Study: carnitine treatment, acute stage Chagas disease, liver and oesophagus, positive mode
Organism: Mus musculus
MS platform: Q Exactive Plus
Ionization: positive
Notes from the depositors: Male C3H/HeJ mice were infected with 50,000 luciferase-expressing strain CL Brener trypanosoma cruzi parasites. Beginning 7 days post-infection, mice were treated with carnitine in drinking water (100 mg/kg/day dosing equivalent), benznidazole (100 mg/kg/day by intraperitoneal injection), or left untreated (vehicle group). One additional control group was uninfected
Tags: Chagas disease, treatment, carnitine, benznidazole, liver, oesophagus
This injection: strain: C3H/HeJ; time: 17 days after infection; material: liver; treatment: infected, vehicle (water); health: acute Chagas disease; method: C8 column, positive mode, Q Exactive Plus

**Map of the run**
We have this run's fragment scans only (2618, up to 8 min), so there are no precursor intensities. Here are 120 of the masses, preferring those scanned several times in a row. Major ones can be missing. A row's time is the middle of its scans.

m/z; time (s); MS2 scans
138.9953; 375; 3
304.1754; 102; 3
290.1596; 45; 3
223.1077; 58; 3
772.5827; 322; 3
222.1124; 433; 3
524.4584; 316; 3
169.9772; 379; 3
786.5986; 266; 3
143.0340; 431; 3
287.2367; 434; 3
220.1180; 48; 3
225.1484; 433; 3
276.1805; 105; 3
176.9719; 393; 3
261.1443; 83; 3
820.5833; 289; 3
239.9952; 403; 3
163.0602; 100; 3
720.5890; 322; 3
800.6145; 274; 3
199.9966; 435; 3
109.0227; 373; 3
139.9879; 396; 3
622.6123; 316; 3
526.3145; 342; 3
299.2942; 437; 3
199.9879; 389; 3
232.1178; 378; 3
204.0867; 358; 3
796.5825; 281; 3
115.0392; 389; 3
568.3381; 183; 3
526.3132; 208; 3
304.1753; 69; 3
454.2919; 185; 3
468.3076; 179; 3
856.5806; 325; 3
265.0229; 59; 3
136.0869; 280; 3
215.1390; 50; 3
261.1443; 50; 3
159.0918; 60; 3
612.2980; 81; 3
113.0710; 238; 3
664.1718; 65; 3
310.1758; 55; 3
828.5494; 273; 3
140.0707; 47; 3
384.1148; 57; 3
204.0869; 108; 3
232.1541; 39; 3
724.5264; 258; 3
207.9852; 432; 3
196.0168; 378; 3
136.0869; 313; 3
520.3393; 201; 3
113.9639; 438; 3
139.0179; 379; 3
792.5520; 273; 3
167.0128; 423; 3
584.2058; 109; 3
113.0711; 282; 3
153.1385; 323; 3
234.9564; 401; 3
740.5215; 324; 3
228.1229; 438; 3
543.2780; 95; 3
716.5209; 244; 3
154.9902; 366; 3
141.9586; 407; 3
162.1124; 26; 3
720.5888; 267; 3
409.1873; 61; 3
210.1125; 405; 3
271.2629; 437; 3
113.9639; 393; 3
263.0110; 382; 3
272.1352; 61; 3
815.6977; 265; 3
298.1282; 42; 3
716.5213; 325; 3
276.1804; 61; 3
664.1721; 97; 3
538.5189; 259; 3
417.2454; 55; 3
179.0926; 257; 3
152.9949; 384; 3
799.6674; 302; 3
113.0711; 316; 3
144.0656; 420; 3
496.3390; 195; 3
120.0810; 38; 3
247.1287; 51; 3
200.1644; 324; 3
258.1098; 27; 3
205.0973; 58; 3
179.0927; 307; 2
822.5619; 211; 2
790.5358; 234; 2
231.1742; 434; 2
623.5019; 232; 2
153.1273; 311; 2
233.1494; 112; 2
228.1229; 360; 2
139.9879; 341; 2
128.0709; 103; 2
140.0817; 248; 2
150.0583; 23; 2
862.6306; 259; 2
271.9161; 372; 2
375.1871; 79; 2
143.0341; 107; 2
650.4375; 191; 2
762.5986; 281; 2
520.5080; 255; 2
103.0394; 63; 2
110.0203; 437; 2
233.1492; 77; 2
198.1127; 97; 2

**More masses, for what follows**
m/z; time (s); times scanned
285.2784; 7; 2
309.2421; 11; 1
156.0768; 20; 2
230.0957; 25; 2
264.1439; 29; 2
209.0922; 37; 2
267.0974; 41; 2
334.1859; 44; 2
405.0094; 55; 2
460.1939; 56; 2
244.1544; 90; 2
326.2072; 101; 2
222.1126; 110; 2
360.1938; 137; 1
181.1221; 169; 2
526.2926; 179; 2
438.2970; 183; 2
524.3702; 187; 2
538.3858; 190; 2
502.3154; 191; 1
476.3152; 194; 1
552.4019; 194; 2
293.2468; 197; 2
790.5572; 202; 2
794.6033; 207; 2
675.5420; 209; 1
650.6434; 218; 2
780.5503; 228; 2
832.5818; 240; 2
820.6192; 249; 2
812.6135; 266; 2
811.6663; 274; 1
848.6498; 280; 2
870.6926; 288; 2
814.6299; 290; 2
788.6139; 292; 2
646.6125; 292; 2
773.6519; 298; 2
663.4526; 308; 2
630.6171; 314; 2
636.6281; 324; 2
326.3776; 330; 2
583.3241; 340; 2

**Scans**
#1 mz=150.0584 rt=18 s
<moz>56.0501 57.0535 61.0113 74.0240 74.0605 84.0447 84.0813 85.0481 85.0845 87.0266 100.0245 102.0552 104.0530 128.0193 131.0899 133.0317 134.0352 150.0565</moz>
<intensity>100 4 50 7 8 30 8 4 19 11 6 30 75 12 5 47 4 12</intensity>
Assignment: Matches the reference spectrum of Methionine. Formula C5H11NO2S, ion [M+H]+, structure CSCCC(N)C(=O)O. Belongs to Carboxylic acids and derivatives.
Fragment ions:
  56.0501: C3H6N+ (C2H6O2S lost)
  61.0113: C2H5S+ (C3H7NO2 lost)
  74.0240: C2H4NO2+ (C3H8S lost)
  74.0605: C3H8NO+ (C2H4OS lost)
  84.0447: C4H6NO+
  87.0266: C4H7S+ (CH5NO2 lost)
  102.0552: C4H8NO2+ (CH4S lost)
  104.0530: C4H10NS+ (CH2O2 lost)
  133.0317: C5H9O2S+ (NH3 lost)

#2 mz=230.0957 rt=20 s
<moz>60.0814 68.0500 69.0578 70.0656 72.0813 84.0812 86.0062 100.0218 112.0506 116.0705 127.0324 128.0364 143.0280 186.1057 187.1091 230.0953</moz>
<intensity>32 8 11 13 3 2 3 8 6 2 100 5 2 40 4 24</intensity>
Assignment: Neutral formula C9H15N3O2S ([M+H]+); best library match Ergothioneine, SMILES c1[nH]c(=S)[nH]c1CC(C(=O)[O-])[N+](C)(C)C. (Carboxylic acids and derivatives).
Fragment ions:
  60.0814: C3H10N+ protonated trimethylamine
  68.0500: C4H6N+ (C5H10N2O2S lost)
  86.0062: C3H4NS+ (C6H12N2O2 lost)
  100.0218: C4H6NS+ (C5H10N2O2 lost)
  127.0324: C5H7N2S+ (C4H9NO2 lost)
  143.0280: C5H7N2OS+ (C4H9NO lost)
  186.1057: C8H16N3S+ (CO2 lost)
  230.0953: C9H16N3O2S+ precursor

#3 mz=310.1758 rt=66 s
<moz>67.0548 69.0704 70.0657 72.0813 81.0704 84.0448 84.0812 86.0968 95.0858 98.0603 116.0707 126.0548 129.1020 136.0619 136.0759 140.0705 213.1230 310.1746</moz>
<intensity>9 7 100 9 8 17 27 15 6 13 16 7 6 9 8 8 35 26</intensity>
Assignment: Likely Pro-Pro-Pro, O=C(O)C1CCCN1C(=O)C1CCCN1C(=O)C1CCCN1 or a close isomer (C15H23N3O4, [M+H]+). Confidence 0.71. Likely class: Polypeptides.
Fragment ions:
  67.0548: C5H7+
  69.0704: C5H9+
  70.0657: C4H8N+
  72.0813: C4H10N+
  81.0704: C6H9+
  84.0448: C4H6NO+
  84.0812: C5H10N+
  86.0968: C5H12N+
  95.0858: C7H11+
  98.0603: C5H8NO+
  116.0707: C5H10NO2+ (C10H14N2O2 lost)
  126.0548: C6H8NO2+ (C9H16N2O2 lost)
  129.1020: C6H13N2O+ (C9H11NO3 lost)
  136.0759: C8H10NO+ (C7H14N2O3 lost)
  140.0705: C7H10NO2+ (C8H14N2O2 lost)
  213.1230: C10H17N2O3+ (C5H7NO lost)
  310.1746: C15H24N3O4+ precursor

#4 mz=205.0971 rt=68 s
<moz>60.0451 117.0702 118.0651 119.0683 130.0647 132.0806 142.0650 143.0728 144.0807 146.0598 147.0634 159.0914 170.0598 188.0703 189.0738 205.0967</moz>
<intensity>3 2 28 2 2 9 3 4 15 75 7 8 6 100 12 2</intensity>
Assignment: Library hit: Tryptophan; C11H12N2O2; [M+H]+; NC(Cc1c[nH]c2ccccc12)C(=O)O. Alternative with the same formula: O=C(O)CNCc1c[nH]c2ccccc12.
Fragment ions:
  118.0651: C8H8N+ (C3H5NO2 lost)
  130.0647: C9H8N+ (C2H5NO2 lost)
  132.0806: C9H10N+ (C2H3NO2 lost)
  142.0650: C10H8N+ (CH5NO2 lost)
  144.0807: C10H10N+ (CH3NO2 lost)
  146.0598: C9H8NO+ (C2H5NO lost)
  159.0914: C10H11N2+ (CH2O2 lost)
  170.0598: C11H8NO+ (H2O + NH3 lost)
  188.0703: C11H10NO2+ (NH3 lost)
  205.0967: C11H13N2O2+ precursor

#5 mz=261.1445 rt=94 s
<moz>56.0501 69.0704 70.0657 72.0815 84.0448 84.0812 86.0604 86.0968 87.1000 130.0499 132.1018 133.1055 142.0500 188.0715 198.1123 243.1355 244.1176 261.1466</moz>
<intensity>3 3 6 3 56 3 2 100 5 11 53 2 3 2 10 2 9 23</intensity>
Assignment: [M+H]+ of gamma-Glutamylleucine (C11H20N2O5); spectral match. CC(C)CC(NC(=O)CCC(N)C(=O)O)C(=O)O Regioisomers cannot be ruled out by MS2. (Carboxylic acids and derivatives).
Fragment ions:
  56.0501: C3H6N+
  84.0448: C4H6NO+ (C7H15NO4 lost)
  86.0604: C4H8NO+ (C7H13NO4 lost)
  86.0968: C5H12N+ (C6H9NO5 lost)
  130.0499: C5H8NO3+ (C6H13NO2 lost)
  132.1018: C6H14NO2+ (C5H7NO3 lost)
  142.0500: C6H8NO3+ (C5H13NO2 lost)
  198.1123: C10H16NO3+ (CH5NO2 lost)
  243.1355: C11H19N2O4+ (H2O lost)
  244.1176: C11H18NO5+ (NH3 lost)
  261.1466: C11H21N2O5+ precursor

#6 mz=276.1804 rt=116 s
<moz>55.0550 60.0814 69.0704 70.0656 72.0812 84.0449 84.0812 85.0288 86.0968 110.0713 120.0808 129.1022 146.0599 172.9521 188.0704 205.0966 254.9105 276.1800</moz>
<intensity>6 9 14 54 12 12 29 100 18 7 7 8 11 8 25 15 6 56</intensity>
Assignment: CAR 6:0;O, C13H25NO5, [M+H]+; acylcarnitine by its class-specific fragments.
Fragment ions:
  55.0550: C4H7+
  60.0814: C3H10N+
  69.0704: C5H9+
  70.0656: C4H8N+
  72.0812: C4H10N+
  84.0449: C4H6NO+ (C9H20O4 lost)
  84.0812: C5H10N+ (C8H16O5 lost)
  85.0288: C4H5O2+ (C9H21NO3 lost)
  86.0968: C5H12N+ (C8H14O5 lost)
  120.0808: C8H10N+
  146.0599: C9H8NO+
  276.1800: C13H26NO5+ precursor

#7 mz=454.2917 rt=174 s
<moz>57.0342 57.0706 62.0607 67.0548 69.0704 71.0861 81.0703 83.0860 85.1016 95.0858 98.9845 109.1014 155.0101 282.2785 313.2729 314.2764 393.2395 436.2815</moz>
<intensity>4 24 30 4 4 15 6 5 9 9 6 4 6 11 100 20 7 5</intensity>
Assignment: lysophosphatidylethanolamine; LPE 16:0; C21H44NO7P; [M+H]+. The spectrum gives chain length, not branching or attachment site.
Fragment ions:
  57.0342: C3H5O+
  57.0706: C4H9+
  62.0607: C2H8NO+
  67.0548: C5H7+
  71.0861: C5H11+
  81.0703: C6H9+
  83.0860: C6H11+
  85.1016: C6H13+
  95.0858: C7H11+
  98.9845: H4O4P+
  155.0101: C3H8O5P+
  282.2785: C18H36NO+ (C3H9O6P lost)
  313.2729: C19H37O3+ (C2H8NO4P lost)
  393.2395: C19H38O6P+ (C2H7NO lost)
  436.2815: C21H43NO6P+ (H2O lost)

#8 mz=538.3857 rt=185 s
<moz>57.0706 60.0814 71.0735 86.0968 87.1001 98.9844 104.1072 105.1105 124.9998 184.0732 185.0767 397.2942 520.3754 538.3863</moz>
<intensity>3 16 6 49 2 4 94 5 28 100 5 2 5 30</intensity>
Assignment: Level 3: LPC 19:0 | C27H56NO7P | [M+H]+.
Fragment ions:
  60.0814: C3H10N+
  86.0968: C5H12N+
  104.1072: C5H14NO+
  124.9998: C2H6O4P+
  184.0732: C5H15NO4P+
  520.3754: C27H55NO6P+ (H2O lost)
  538.3863: C27H57NO7P+ precursor

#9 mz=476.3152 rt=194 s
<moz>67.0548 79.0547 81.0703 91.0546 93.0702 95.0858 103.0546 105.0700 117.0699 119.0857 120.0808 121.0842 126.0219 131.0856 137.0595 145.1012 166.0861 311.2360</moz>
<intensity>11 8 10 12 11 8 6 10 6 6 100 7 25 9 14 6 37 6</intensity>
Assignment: C31H41NO3, [M+H]+: FA 22:6 amide of phenylalanine or an isomer (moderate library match). Double-bond position and branching are not determined.
Fragment ions:
  67.0548: C5H7+
  79.0547: C6H7+
  81.0703: C6H9+
  91.0546: C7H7+
  93.0702: C7H9+
  95.0858: C7H11+
  103.0546: C8H7+
  105.0700: C8H9+
  117.0699: C9H9+
  119.0857: C9H11+
  120.0808: C8H10N+
  131.0856: C10H11+
  145.1012: C11H13+
  166.0861: C9H12NO2+

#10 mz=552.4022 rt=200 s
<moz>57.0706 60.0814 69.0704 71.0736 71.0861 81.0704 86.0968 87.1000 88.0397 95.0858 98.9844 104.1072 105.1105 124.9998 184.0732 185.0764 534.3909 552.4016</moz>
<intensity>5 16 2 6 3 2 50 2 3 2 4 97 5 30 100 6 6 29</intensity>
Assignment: Level 3: LPC 20:0 | C28H58NO7P | [M+H]+.
Fragment ions:
  57.0706: C4H9+
  60.0814: C3H10N+
  86.0968: C5H12N+
  98.9844: H4O4P+
  104.1072: C5H14NO+
  124.9998: C2H6O4P+
  184.0732: C5H15NO4P+
  534.3909: C28H57NO6P+ (H2O lost)
  552.4016: C28H59NO7P+ precursor

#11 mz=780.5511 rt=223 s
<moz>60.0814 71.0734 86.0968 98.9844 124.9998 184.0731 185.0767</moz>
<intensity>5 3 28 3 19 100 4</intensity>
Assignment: [M+H]+ of PC 36:5, C44H78NO8P (rule-based lipid annotation).
Fragment ions:
  60.0814: C3H10N+
  86.0968: C5H12N+
  124.9998: C2H6O4P+
  184.0731: C5H15NO4P+

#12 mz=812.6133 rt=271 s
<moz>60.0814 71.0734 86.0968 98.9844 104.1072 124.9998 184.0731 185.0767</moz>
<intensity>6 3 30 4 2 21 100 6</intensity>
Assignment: Lipid: PC 38:3 (C46H86NO8P, [M+H]+). Only the total of carbons and double bonds is known.
Fragment ions:
  60.0814: C3H10N+
  86.0968: C5H12N+
  98.9844: H4O4P+
  124.9998: C2H6O4P+
  184.0731: C5H15NO4P+

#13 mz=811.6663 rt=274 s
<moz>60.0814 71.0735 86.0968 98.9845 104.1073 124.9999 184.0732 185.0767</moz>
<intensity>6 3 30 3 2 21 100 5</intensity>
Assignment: Level 3: SM 42:3;O2 | C47H91N2O6P | [M+H]+.
Fragment ions:
  60.0814: C3H10N+
  86.0968: C5H12N+
  124.9999: C2H6O4P+
  184.0732: C5H15NO4P+

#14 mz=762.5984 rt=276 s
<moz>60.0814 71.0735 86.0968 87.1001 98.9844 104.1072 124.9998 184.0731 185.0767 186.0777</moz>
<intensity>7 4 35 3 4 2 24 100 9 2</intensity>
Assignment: Lipid: PC 34:0 (C42H84NO8P, [M+H]+). Sum composition; the individual chains are not resolved.
Fragment ions:
  60.0814: C3H10N+
  86.0968: C5H12N+
  124.9998: C2H6O4P+
  184.0731: C5H15NO4P+

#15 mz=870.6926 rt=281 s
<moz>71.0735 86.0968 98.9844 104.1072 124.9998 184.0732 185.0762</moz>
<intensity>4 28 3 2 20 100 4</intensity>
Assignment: PC 42:2, C50H96NO8P, [M+H]+; phosphatidylcholine by its class-specific fragments. Sum composition; the individual chains are not resolved.
Fragment ions:
  86.0968: C5H12N+
  124.9998: C2H6O4P+
  184.0732: C5H15NO4P+

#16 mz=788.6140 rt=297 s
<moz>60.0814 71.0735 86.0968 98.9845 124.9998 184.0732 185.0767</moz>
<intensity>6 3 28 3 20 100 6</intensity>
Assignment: phosphatidylcholine; PC 36:1; C44H86NO8P; [M+H]+. Only the total of carbons and double bonds is known.
Fragment ions:
  60.0814: C3H10N+
  86.0968: C5H12N+
  124.9998: C2H6O4P+
  184.0732: C5H15NO4P+

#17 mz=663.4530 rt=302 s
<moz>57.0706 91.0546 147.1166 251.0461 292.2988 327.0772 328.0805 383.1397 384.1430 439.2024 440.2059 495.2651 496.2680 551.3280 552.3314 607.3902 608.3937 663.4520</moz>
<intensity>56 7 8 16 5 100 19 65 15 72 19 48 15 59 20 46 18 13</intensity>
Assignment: Tentative: Tris(2,4-di-tert-butylphenyl)phosphate (C42H63O4P, [M+H]+), CC(C)(C)c1ccc(OP(=O)(Oc2ccc(C(C)(C)C)cc2C(C)(C)C)Oc2ccc(C(C)(C)C)cc2C(C)(C)C)c(C(C)(C)C)c1, or a close isomer. Class: Organic acids and derivatives > Organic phosphoric acids and derivatives.
Fragment ions:
  327.0772: C18H16O4P+
  383.1397: C22H24O4P+
  439.2024: C26H32O4P+
  495.2651: C30H40O4P+ (C12H24 lost)
  551.3280: C34H48O4P+ (C8H16 lost)
  607.3902: C38H56O4P+ (C4H8 lost)
  663.4520: C42H64O4P+ precursor

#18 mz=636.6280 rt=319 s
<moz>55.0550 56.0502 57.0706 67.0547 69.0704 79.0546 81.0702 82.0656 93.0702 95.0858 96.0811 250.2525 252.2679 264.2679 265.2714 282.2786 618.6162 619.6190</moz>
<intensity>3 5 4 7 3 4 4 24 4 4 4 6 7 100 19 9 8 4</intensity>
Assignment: ceramide; Cer 18:1;O2/23:0; C41H81NO3; [M+H]+. Double-bond positions are not determined.
Fragment ions:
  56.0502: C3H6N+
  57.0706: C4H9+
  67.0547: C5H7+
  79.0546: C6H7+
  81.0702: C6H9+
  82.0656: C5H8N+
  95.0858: C7H11+
  96.0811: C6H10N+
  250.2525: C17H32N+
  252.2679: C17H34N+
  264.2679: C18H34N+
  282.2786: C18H36NO+
  618.6162: C41H80NO2+ (H2O lost)

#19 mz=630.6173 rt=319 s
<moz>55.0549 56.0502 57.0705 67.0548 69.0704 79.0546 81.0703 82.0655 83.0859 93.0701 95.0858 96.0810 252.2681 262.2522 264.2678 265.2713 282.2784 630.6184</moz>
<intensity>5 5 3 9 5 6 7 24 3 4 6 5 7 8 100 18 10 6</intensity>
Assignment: Cer 18:1;O2/24:1, C42H81NO3, [M+H-H2O]+; ceramide by its class-specific fragments.
Fragment ions:
  55.0549: C4H7+
  56.0502: C3H6N+
  67.0548: C5H7+
  69.0704: C5H9+
  79.0546: C6H7+
  81.0703: C6H9+
  82.0655: C5H8N+
  93.0701: C7H9+
  95.0858: C7H11+
  96.0810: C6H10N+
  252.2681: C17H34N+
  262.2522: C18H32N+
  264.2678: C18H34N+
  282.2784: C18H36NO+
  630.6184: C42H80NO2+ precursor

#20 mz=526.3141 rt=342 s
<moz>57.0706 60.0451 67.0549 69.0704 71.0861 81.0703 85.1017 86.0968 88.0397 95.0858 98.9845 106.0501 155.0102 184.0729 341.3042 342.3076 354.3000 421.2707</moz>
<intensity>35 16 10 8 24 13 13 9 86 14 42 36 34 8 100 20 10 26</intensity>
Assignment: Lipid LPS 18:0 (C24H48NO9P, [M+H]+); chains and positions are not fixed. Confidence 0.94.
Fragment ions:
  57.0706: C4H9+
  60.0451: C2H6NO+
  67.0549: C5H7+
  69.0704: C5H9+
  71.0861: C5H11+
  81.0703: C6H9+
  85.1017: C6H13+
  86.0968: C5H12N+
  88.0397: C3H6NO2+
  95.0858: C7H11+
  98.9845: H4O4P+
  106.0501: C3H8NO3+
  155.0102: C3H8O5P+
  184.0729: C5H15NO4P+
  341.3042: C21H41O3+ (C3H8NO6P lost)
  354.3000: C21H40NO3+ (C3H9O6P lost)
  421.2707: C21H42O6P+ (C3H7NO3 lost)

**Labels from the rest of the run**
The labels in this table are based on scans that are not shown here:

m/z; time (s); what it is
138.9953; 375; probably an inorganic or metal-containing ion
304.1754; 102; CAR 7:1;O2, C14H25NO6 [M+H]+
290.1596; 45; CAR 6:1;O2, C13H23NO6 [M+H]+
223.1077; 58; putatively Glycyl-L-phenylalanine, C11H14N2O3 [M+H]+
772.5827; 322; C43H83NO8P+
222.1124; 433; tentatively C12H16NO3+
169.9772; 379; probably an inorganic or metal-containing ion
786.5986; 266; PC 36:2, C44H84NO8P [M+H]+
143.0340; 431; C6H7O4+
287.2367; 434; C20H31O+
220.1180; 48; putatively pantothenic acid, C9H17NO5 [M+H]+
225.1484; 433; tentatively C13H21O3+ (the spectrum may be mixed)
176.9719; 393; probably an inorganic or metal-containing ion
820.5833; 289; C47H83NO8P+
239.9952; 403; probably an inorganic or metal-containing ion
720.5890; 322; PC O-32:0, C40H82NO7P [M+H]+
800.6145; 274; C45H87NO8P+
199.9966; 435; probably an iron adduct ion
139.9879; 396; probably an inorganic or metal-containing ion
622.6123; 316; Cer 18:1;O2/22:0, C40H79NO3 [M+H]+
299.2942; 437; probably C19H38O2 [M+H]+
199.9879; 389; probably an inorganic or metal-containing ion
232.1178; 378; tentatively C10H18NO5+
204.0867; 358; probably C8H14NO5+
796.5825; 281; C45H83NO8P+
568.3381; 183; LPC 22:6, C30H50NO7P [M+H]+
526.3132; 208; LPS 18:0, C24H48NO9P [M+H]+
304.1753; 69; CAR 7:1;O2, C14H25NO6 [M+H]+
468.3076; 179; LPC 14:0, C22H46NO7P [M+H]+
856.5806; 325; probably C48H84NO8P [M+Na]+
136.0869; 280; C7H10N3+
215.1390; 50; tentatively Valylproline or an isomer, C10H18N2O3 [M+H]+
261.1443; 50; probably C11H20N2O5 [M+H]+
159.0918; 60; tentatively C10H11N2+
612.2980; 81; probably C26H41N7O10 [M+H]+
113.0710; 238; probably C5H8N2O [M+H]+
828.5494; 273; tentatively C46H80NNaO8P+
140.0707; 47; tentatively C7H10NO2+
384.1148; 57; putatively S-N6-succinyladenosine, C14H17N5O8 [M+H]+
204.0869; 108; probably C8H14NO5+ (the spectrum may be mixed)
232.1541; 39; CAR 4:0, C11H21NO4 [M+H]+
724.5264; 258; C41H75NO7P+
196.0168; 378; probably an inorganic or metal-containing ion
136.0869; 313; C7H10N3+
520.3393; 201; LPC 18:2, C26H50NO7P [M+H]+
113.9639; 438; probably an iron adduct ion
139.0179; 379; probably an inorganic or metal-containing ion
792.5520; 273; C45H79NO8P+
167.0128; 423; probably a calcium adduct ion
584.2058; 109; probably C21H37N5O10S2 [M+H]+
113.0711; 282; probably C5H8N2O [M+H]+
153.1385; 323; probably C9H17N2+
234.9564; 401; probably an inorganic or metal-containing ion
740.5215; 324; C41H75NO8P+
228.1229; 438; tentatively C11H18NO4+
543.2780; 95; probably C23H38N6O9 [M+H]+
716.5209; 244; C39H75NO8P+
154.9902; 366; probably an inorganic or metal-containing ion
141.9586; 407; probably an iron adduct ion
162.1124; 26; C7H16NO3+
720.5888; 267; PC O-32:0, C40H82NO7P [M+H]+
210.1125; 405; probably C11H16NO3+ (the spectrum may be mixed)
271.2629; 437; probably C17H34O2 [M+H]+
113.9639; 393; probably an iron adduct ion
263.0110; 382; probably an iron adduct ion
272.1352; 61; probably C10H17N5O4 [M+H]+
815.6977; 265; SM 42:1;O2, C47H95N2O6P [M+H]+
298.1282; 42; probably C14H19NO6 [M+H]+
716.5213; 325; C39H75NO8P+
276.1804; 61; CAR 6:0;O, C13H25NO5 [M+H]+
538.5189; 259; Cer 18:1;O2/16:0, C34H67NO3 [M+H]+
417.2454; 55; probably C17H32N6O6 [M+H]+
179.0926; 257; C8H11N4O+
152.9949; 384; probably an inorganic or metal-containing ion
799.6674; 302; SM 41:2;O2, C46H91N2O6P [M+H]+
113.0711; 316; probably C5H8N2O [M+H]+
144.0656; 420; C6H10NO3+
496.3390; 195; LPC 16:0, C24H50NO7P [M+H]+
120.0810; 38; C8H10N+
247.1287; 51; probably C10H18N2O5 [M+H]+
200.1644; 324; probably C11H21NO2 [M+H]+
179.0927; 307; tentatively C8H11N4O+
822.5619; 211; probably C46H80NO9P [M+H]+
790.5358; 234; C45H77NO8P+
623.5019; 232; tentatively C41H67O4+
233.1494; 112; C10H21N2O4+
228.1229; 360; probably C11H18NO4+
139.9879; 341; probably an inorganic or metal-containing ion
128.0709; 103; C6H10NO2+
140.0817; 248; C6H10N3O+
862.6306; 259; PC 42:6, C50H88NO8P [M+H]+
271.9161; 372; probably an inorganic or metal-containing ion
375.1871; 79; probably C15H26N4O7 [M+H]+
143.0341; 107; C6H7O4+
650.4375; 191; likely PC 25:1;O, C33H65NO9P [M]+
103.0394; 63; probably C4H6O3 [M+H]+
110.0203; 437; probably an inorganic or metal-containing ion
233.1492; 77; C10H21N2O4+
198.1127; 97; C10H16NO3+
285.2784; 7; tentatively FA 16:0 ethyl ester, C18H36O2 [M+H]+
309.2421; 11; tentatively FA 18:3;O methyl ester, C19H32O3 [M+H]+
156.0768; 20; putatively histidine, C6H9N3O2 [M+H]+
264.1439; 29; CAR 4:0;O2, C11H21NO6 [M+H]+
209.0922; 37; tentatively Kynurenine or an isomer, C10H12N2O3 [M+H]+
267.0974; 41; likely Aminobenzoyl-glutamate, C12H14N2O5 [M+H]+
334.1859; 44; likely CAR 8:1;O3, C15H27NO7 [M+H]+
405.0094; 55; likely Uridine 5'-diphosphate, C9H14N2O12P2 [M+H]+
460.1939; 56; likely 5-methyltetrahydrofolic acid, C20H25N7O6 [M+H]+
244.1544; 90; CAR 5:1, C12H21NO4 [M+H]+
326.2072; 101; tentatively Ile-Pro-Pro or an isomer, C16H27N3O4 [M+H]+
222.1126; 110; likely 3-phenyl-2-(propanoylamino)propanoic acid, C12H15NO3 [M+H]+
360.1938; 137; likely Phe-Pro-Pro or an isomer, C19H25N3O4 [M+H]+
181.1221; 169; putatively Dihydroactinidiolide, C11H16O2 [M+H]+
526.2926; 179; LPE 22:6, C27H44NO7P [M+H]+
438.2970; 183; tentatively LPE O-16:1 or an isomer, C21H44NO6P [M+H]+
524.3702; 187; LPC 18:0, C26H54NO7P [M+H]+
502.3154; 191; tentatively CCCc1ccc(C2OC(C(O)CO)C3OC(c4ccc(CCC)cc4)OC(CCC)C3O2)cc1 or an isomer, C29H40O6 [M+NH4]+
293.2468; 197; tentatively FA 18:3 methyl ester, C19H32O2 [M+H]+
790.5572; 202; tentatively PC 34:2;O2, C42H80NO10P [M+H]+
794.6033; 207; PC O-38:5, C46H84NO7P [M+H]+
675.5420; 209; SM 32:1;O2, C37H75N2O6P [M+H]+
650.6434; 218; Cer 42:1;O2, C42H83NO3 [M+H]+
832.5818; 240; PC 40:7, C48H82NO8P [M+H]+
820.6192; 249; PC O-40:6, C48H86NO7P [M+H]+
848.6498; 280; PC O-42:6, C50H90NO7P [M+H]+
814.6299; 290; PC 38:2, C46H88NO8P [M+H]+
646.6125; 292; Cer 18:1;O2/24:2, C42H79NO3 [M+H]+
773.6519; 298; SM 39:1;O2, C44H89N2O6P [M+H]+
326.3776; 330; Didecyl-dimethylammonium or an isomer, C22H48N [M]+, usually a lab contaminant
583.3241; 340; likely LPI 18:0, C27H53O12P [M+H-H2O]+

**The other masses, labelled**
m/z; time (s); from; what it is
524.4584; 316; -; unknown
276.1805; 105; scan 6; CAR 6:0;O, C13H25NO5 [M+H]+
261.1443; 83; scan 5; putatively gamma-Glutamylleucine or an isomer, C11H20N2O5 [M+H]+
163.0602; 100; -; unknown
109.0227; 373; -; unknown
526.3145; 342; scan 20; LPS 18:0, C24H48NO9P [M+H]+
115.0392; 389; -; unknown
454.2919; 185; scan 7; LPE 16:0, C21H44NO7P [M+H]+
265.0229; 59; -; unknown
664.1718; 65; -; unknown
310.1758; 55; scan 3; likely Pro-Pro-Pro or an isomer, C15H23N3O4 [M+H]+
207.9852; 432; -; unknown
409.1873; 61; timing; probably [2M+H]+ of the molecule that gives 205.0973 (putatively Tryptophan or an isomer)
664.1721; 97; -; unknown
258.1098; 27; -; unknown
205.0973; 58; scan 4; putatively Tryptophan or an isomer, C11H12N2O2 [M+H]+
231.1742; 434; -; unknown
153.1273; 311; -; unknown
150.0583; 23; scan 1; putatively Methionine, C5H11NO2S [M+H]+
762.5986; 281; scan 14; PC 34:0, C42H84NO8P [M+H]+
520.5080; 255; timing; probably [M+H-H2O]+ of the molecule that gives 538.5189 (Cer 18:1;O2/16:0)
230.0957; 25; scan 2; putatively Ergothioneine, C9H15N3O2S [M+H]+
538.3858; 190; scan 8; LPC 19:0, C27H56NO7P [M+H]+
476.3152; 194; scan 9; tentatively FA 22:6 amide of phenylalanine or an isomer, C31H41NO3 [M+H]+
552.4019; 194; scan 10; LPC 20:0, C28H58NO7P [M+H]+
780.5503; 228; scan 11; PC 36:5, C44H78NO8P [M+H]+
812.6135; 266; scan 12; PC 38:3, C46H86NO8P [M+H]+
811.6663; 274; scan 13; SM 42:3;O2, C47H91N2O6P [M+H]+
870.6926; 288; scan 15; PC 42:2, C50H96NO8P [M+H]+
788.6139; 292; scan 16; PC 36:1, C44H86NO8P [M+H]+
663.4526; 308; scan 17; tentatively Tris(2,4-di-tert-butylphenyl)phosphate or an isomer, C42H63O4P [M+H]+, usually a lab contaminant
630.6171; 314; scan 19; Cer 18:1;O2/24:1, C42H81NO3 [M+H-H2O]+
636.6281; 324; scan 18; Cer 18:1;O2/23:0, C41H81NO3 [M+H]+

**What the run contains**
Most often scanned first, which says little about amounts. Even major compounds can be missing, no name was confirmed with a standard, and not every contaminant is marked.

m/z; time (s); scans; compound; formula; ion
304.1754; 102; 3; CAR 7:1;O2; C14H25NO6; [M+H]+
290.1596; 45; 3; CAR 6:1;O2; C13H23NO6; [M+H]+
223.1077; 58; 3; putatively Glycyl-L-phenylalanine; C11H14N2O3; [M+H]+
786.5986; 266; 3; PC 36:2; C44H84NO8P; [M+H]+
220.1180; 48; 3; putatively pantothenic acid; C9H17NO5; [M+H]+
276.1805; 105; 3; CAR 6:0;O; C13H25NO5; [M+H]+
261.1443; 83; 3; putatively gamma-Glutamylleucine or an isomer; C11H20N2O5; [M+H]+
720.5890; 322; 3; PC O-32:0; C40H82NO7P; [M+H]+
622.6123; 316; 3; Cer 18:1;O2/22:0; C40H79NO3; [M+H]+
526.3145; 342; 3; LPS 18:0; C24H48NO9P; [M+H]+
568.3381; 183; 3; LPC 22:6; C30H50NO7P; [M+H]+
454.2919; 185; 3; LPE 16:0; C21H44NO7P; [M+H]+
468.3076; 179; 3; LPC 14:0; C22H46NO7P; [M+H]+
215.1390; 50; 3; tentatively Valylproline or an isomer; C10H18N2O3; [M+H]+
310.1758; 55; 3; likely Pro-Pro-Pro or an isomer; C15H23N3O4; [M+H]+
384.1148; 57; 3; putatively S-N6-succinyladenosine; C14H17N5O8; [M+H]+
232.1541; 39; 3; CAR 4:0; C11H21NO4; [M+H]+
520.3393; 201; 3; LPC 18:2; C26H50NO7P; [M+H]+
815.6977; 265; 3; SM 42:1;O2; C47H95N2O6P; [M+H]+
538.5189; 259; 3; Cer 18:1;O2/16:0; C34H67NO3; [M+H]+
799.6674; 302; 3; SM 41:2;O2; C46H91N2O6P; [M+H]+
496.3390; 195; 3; LPC 16:0; C24H50NO7P; [M+H]+
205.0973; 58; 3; putatively Tryptophan or an isomer; C11H12N2O2; [M+H]+
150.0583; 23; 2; putatively Methionine; C5H11NO2S; [M+H]+
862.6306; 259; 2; PC 42:6; C50H88NO8P; [M+H]+
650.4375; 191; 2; likely PC 25:1;O; C33H65NO9P; [M]+
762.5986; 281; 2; PC 34:0; C42H84NO8P; [M+H]+
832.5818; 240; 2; PC 40:7; C48H82NO8P; [M+H]+
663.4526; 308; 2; tentatively Tris(2,4-di-tert-butylphenyl)phosphate or an isomer, usually a lab contaminant; C42H63O4P; [M+H]+
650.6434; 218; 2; Cer 42:1;O2; C42H83NO3; [M+H]+
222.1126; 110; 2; likely 3-phenyl-2-(propanoylamino)propanoic acid; C12H15NO3; [M+H]+
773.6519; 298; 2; SM 39:1;O2; C44H89N2O6P; [M+H]+
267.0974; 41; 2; likely Aminobenzoyl-glutamate; C12H14N2O5; [M+H]+
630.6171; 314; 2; Cer 18:1;O2/24:1; C42H81NO3; [M+H-H2O]+
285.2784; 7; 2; tentatively FA 16:0 ethyl ester; C18H36O2; [M+H]+
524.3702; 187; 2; LPC 18:0; C26H54NO7P; [M+H]+
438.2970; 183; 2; tentatively LPE O-16:1 or an isomer; C21H44NO6P; [M+H]+
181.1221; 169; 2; putatively Dihydroactinidiolide; C11H16O2; [M+H]+
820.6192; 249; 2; PC O-40:6; C48H86NO7P; [M+H]+
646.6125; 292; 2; Cer 18:1;O2/24:2; C42H79NO3; [M+H]+
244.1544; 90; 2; CAR 5:1; C12H21NO4; [M+H]+
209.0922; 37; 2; tentatively Kynurenine or an isomer; C10H12N2O3; [M+H]+
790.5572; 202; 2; tentatively PC 34:2;O2; C42H80NO10P; [M+H]+
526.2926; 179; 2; LPE 22:6; C27H44NO7P; [M+H]+
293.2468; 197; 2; tentatively FA 18:3 methyl ester; C19H32O2; [M+H]+
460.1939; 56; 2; likely 5-methyltetrahydrofolic acid; C20H25N7O6; [M+H]+
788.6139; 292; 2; PC 36:1; C44H86NO8P; [M+H]+
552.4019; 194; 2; LPC 20:0; C28H58NO7P; [M+H]+
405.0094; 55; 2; likely Uridine 5'-diphosphate; C9H14N2O12P2; [M+H]+
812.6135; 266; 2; PC 38:3; C46H86NO8P; [M+H]+
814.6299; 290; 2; PC 38:2; C46H88NO8P; [M+H]+
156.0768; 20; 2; putatively histidine; C6H9N3O2; [M+H]+
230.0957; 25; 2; putatively Ergothioneine; C9H15N3O2S; [M+H]+
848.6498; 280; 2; PC O-42:6; C50H90NO7P; [M+H]+
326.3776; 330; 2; Didecyl-dimethylammonium or an isomer, usually a lab contaminant; C22H48N; [M]+
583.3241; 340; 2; likely LPI 18:0; C27H53O12P; [M+H-H2O]+
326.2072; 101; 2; tentatively Ile-Pro-Pro or an isomer; C16H27N3O4; [M+H]+
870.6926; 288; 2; PC 42:2; C50H96NO8P; [M+H]+
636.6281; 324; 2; Cer 18:1;O2/23:0; C41H81NO3; [M+H]+
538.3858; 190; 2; LPC 19:0; C27H56NO7P; [M+H]+
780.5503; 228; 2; PC 36:5; C44H78NO8P; [M+H]+
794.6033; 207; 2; PC O-38:5; C46H84NO7P; [M+H]+
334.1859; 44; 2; likely CAR 8:1;O3; C15H27NO7; [M+H]+
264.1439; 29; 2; CAR 4:0;O2; C11H21NO6; [M+H]+
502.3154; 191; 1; tentatively CCCc1ccc(C2OC(C(O)CO)C3OC(c4ccc(CCC)cc4)OC(CCC)C3O2)cc1 or an isomer; C29H40O6; [M+NH4]+
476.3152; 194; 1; tentatively FA 22:6 amide of phenylalanine or an isomer; C31H41NO3; [M+H]+
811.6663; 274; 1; SM 42:3;O2; C47H91N2O6P; [M+H]+
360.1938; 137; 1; likely Phe-Pro-Pro or an isomer; C19H25N3O4; [M+H]+
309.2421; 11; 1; tentatively FA 18:3;O methyl ester; C19H32O3; [M+H]+
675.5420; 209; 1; SM 32:1;O2; C37H75N2O6P; [M+H]+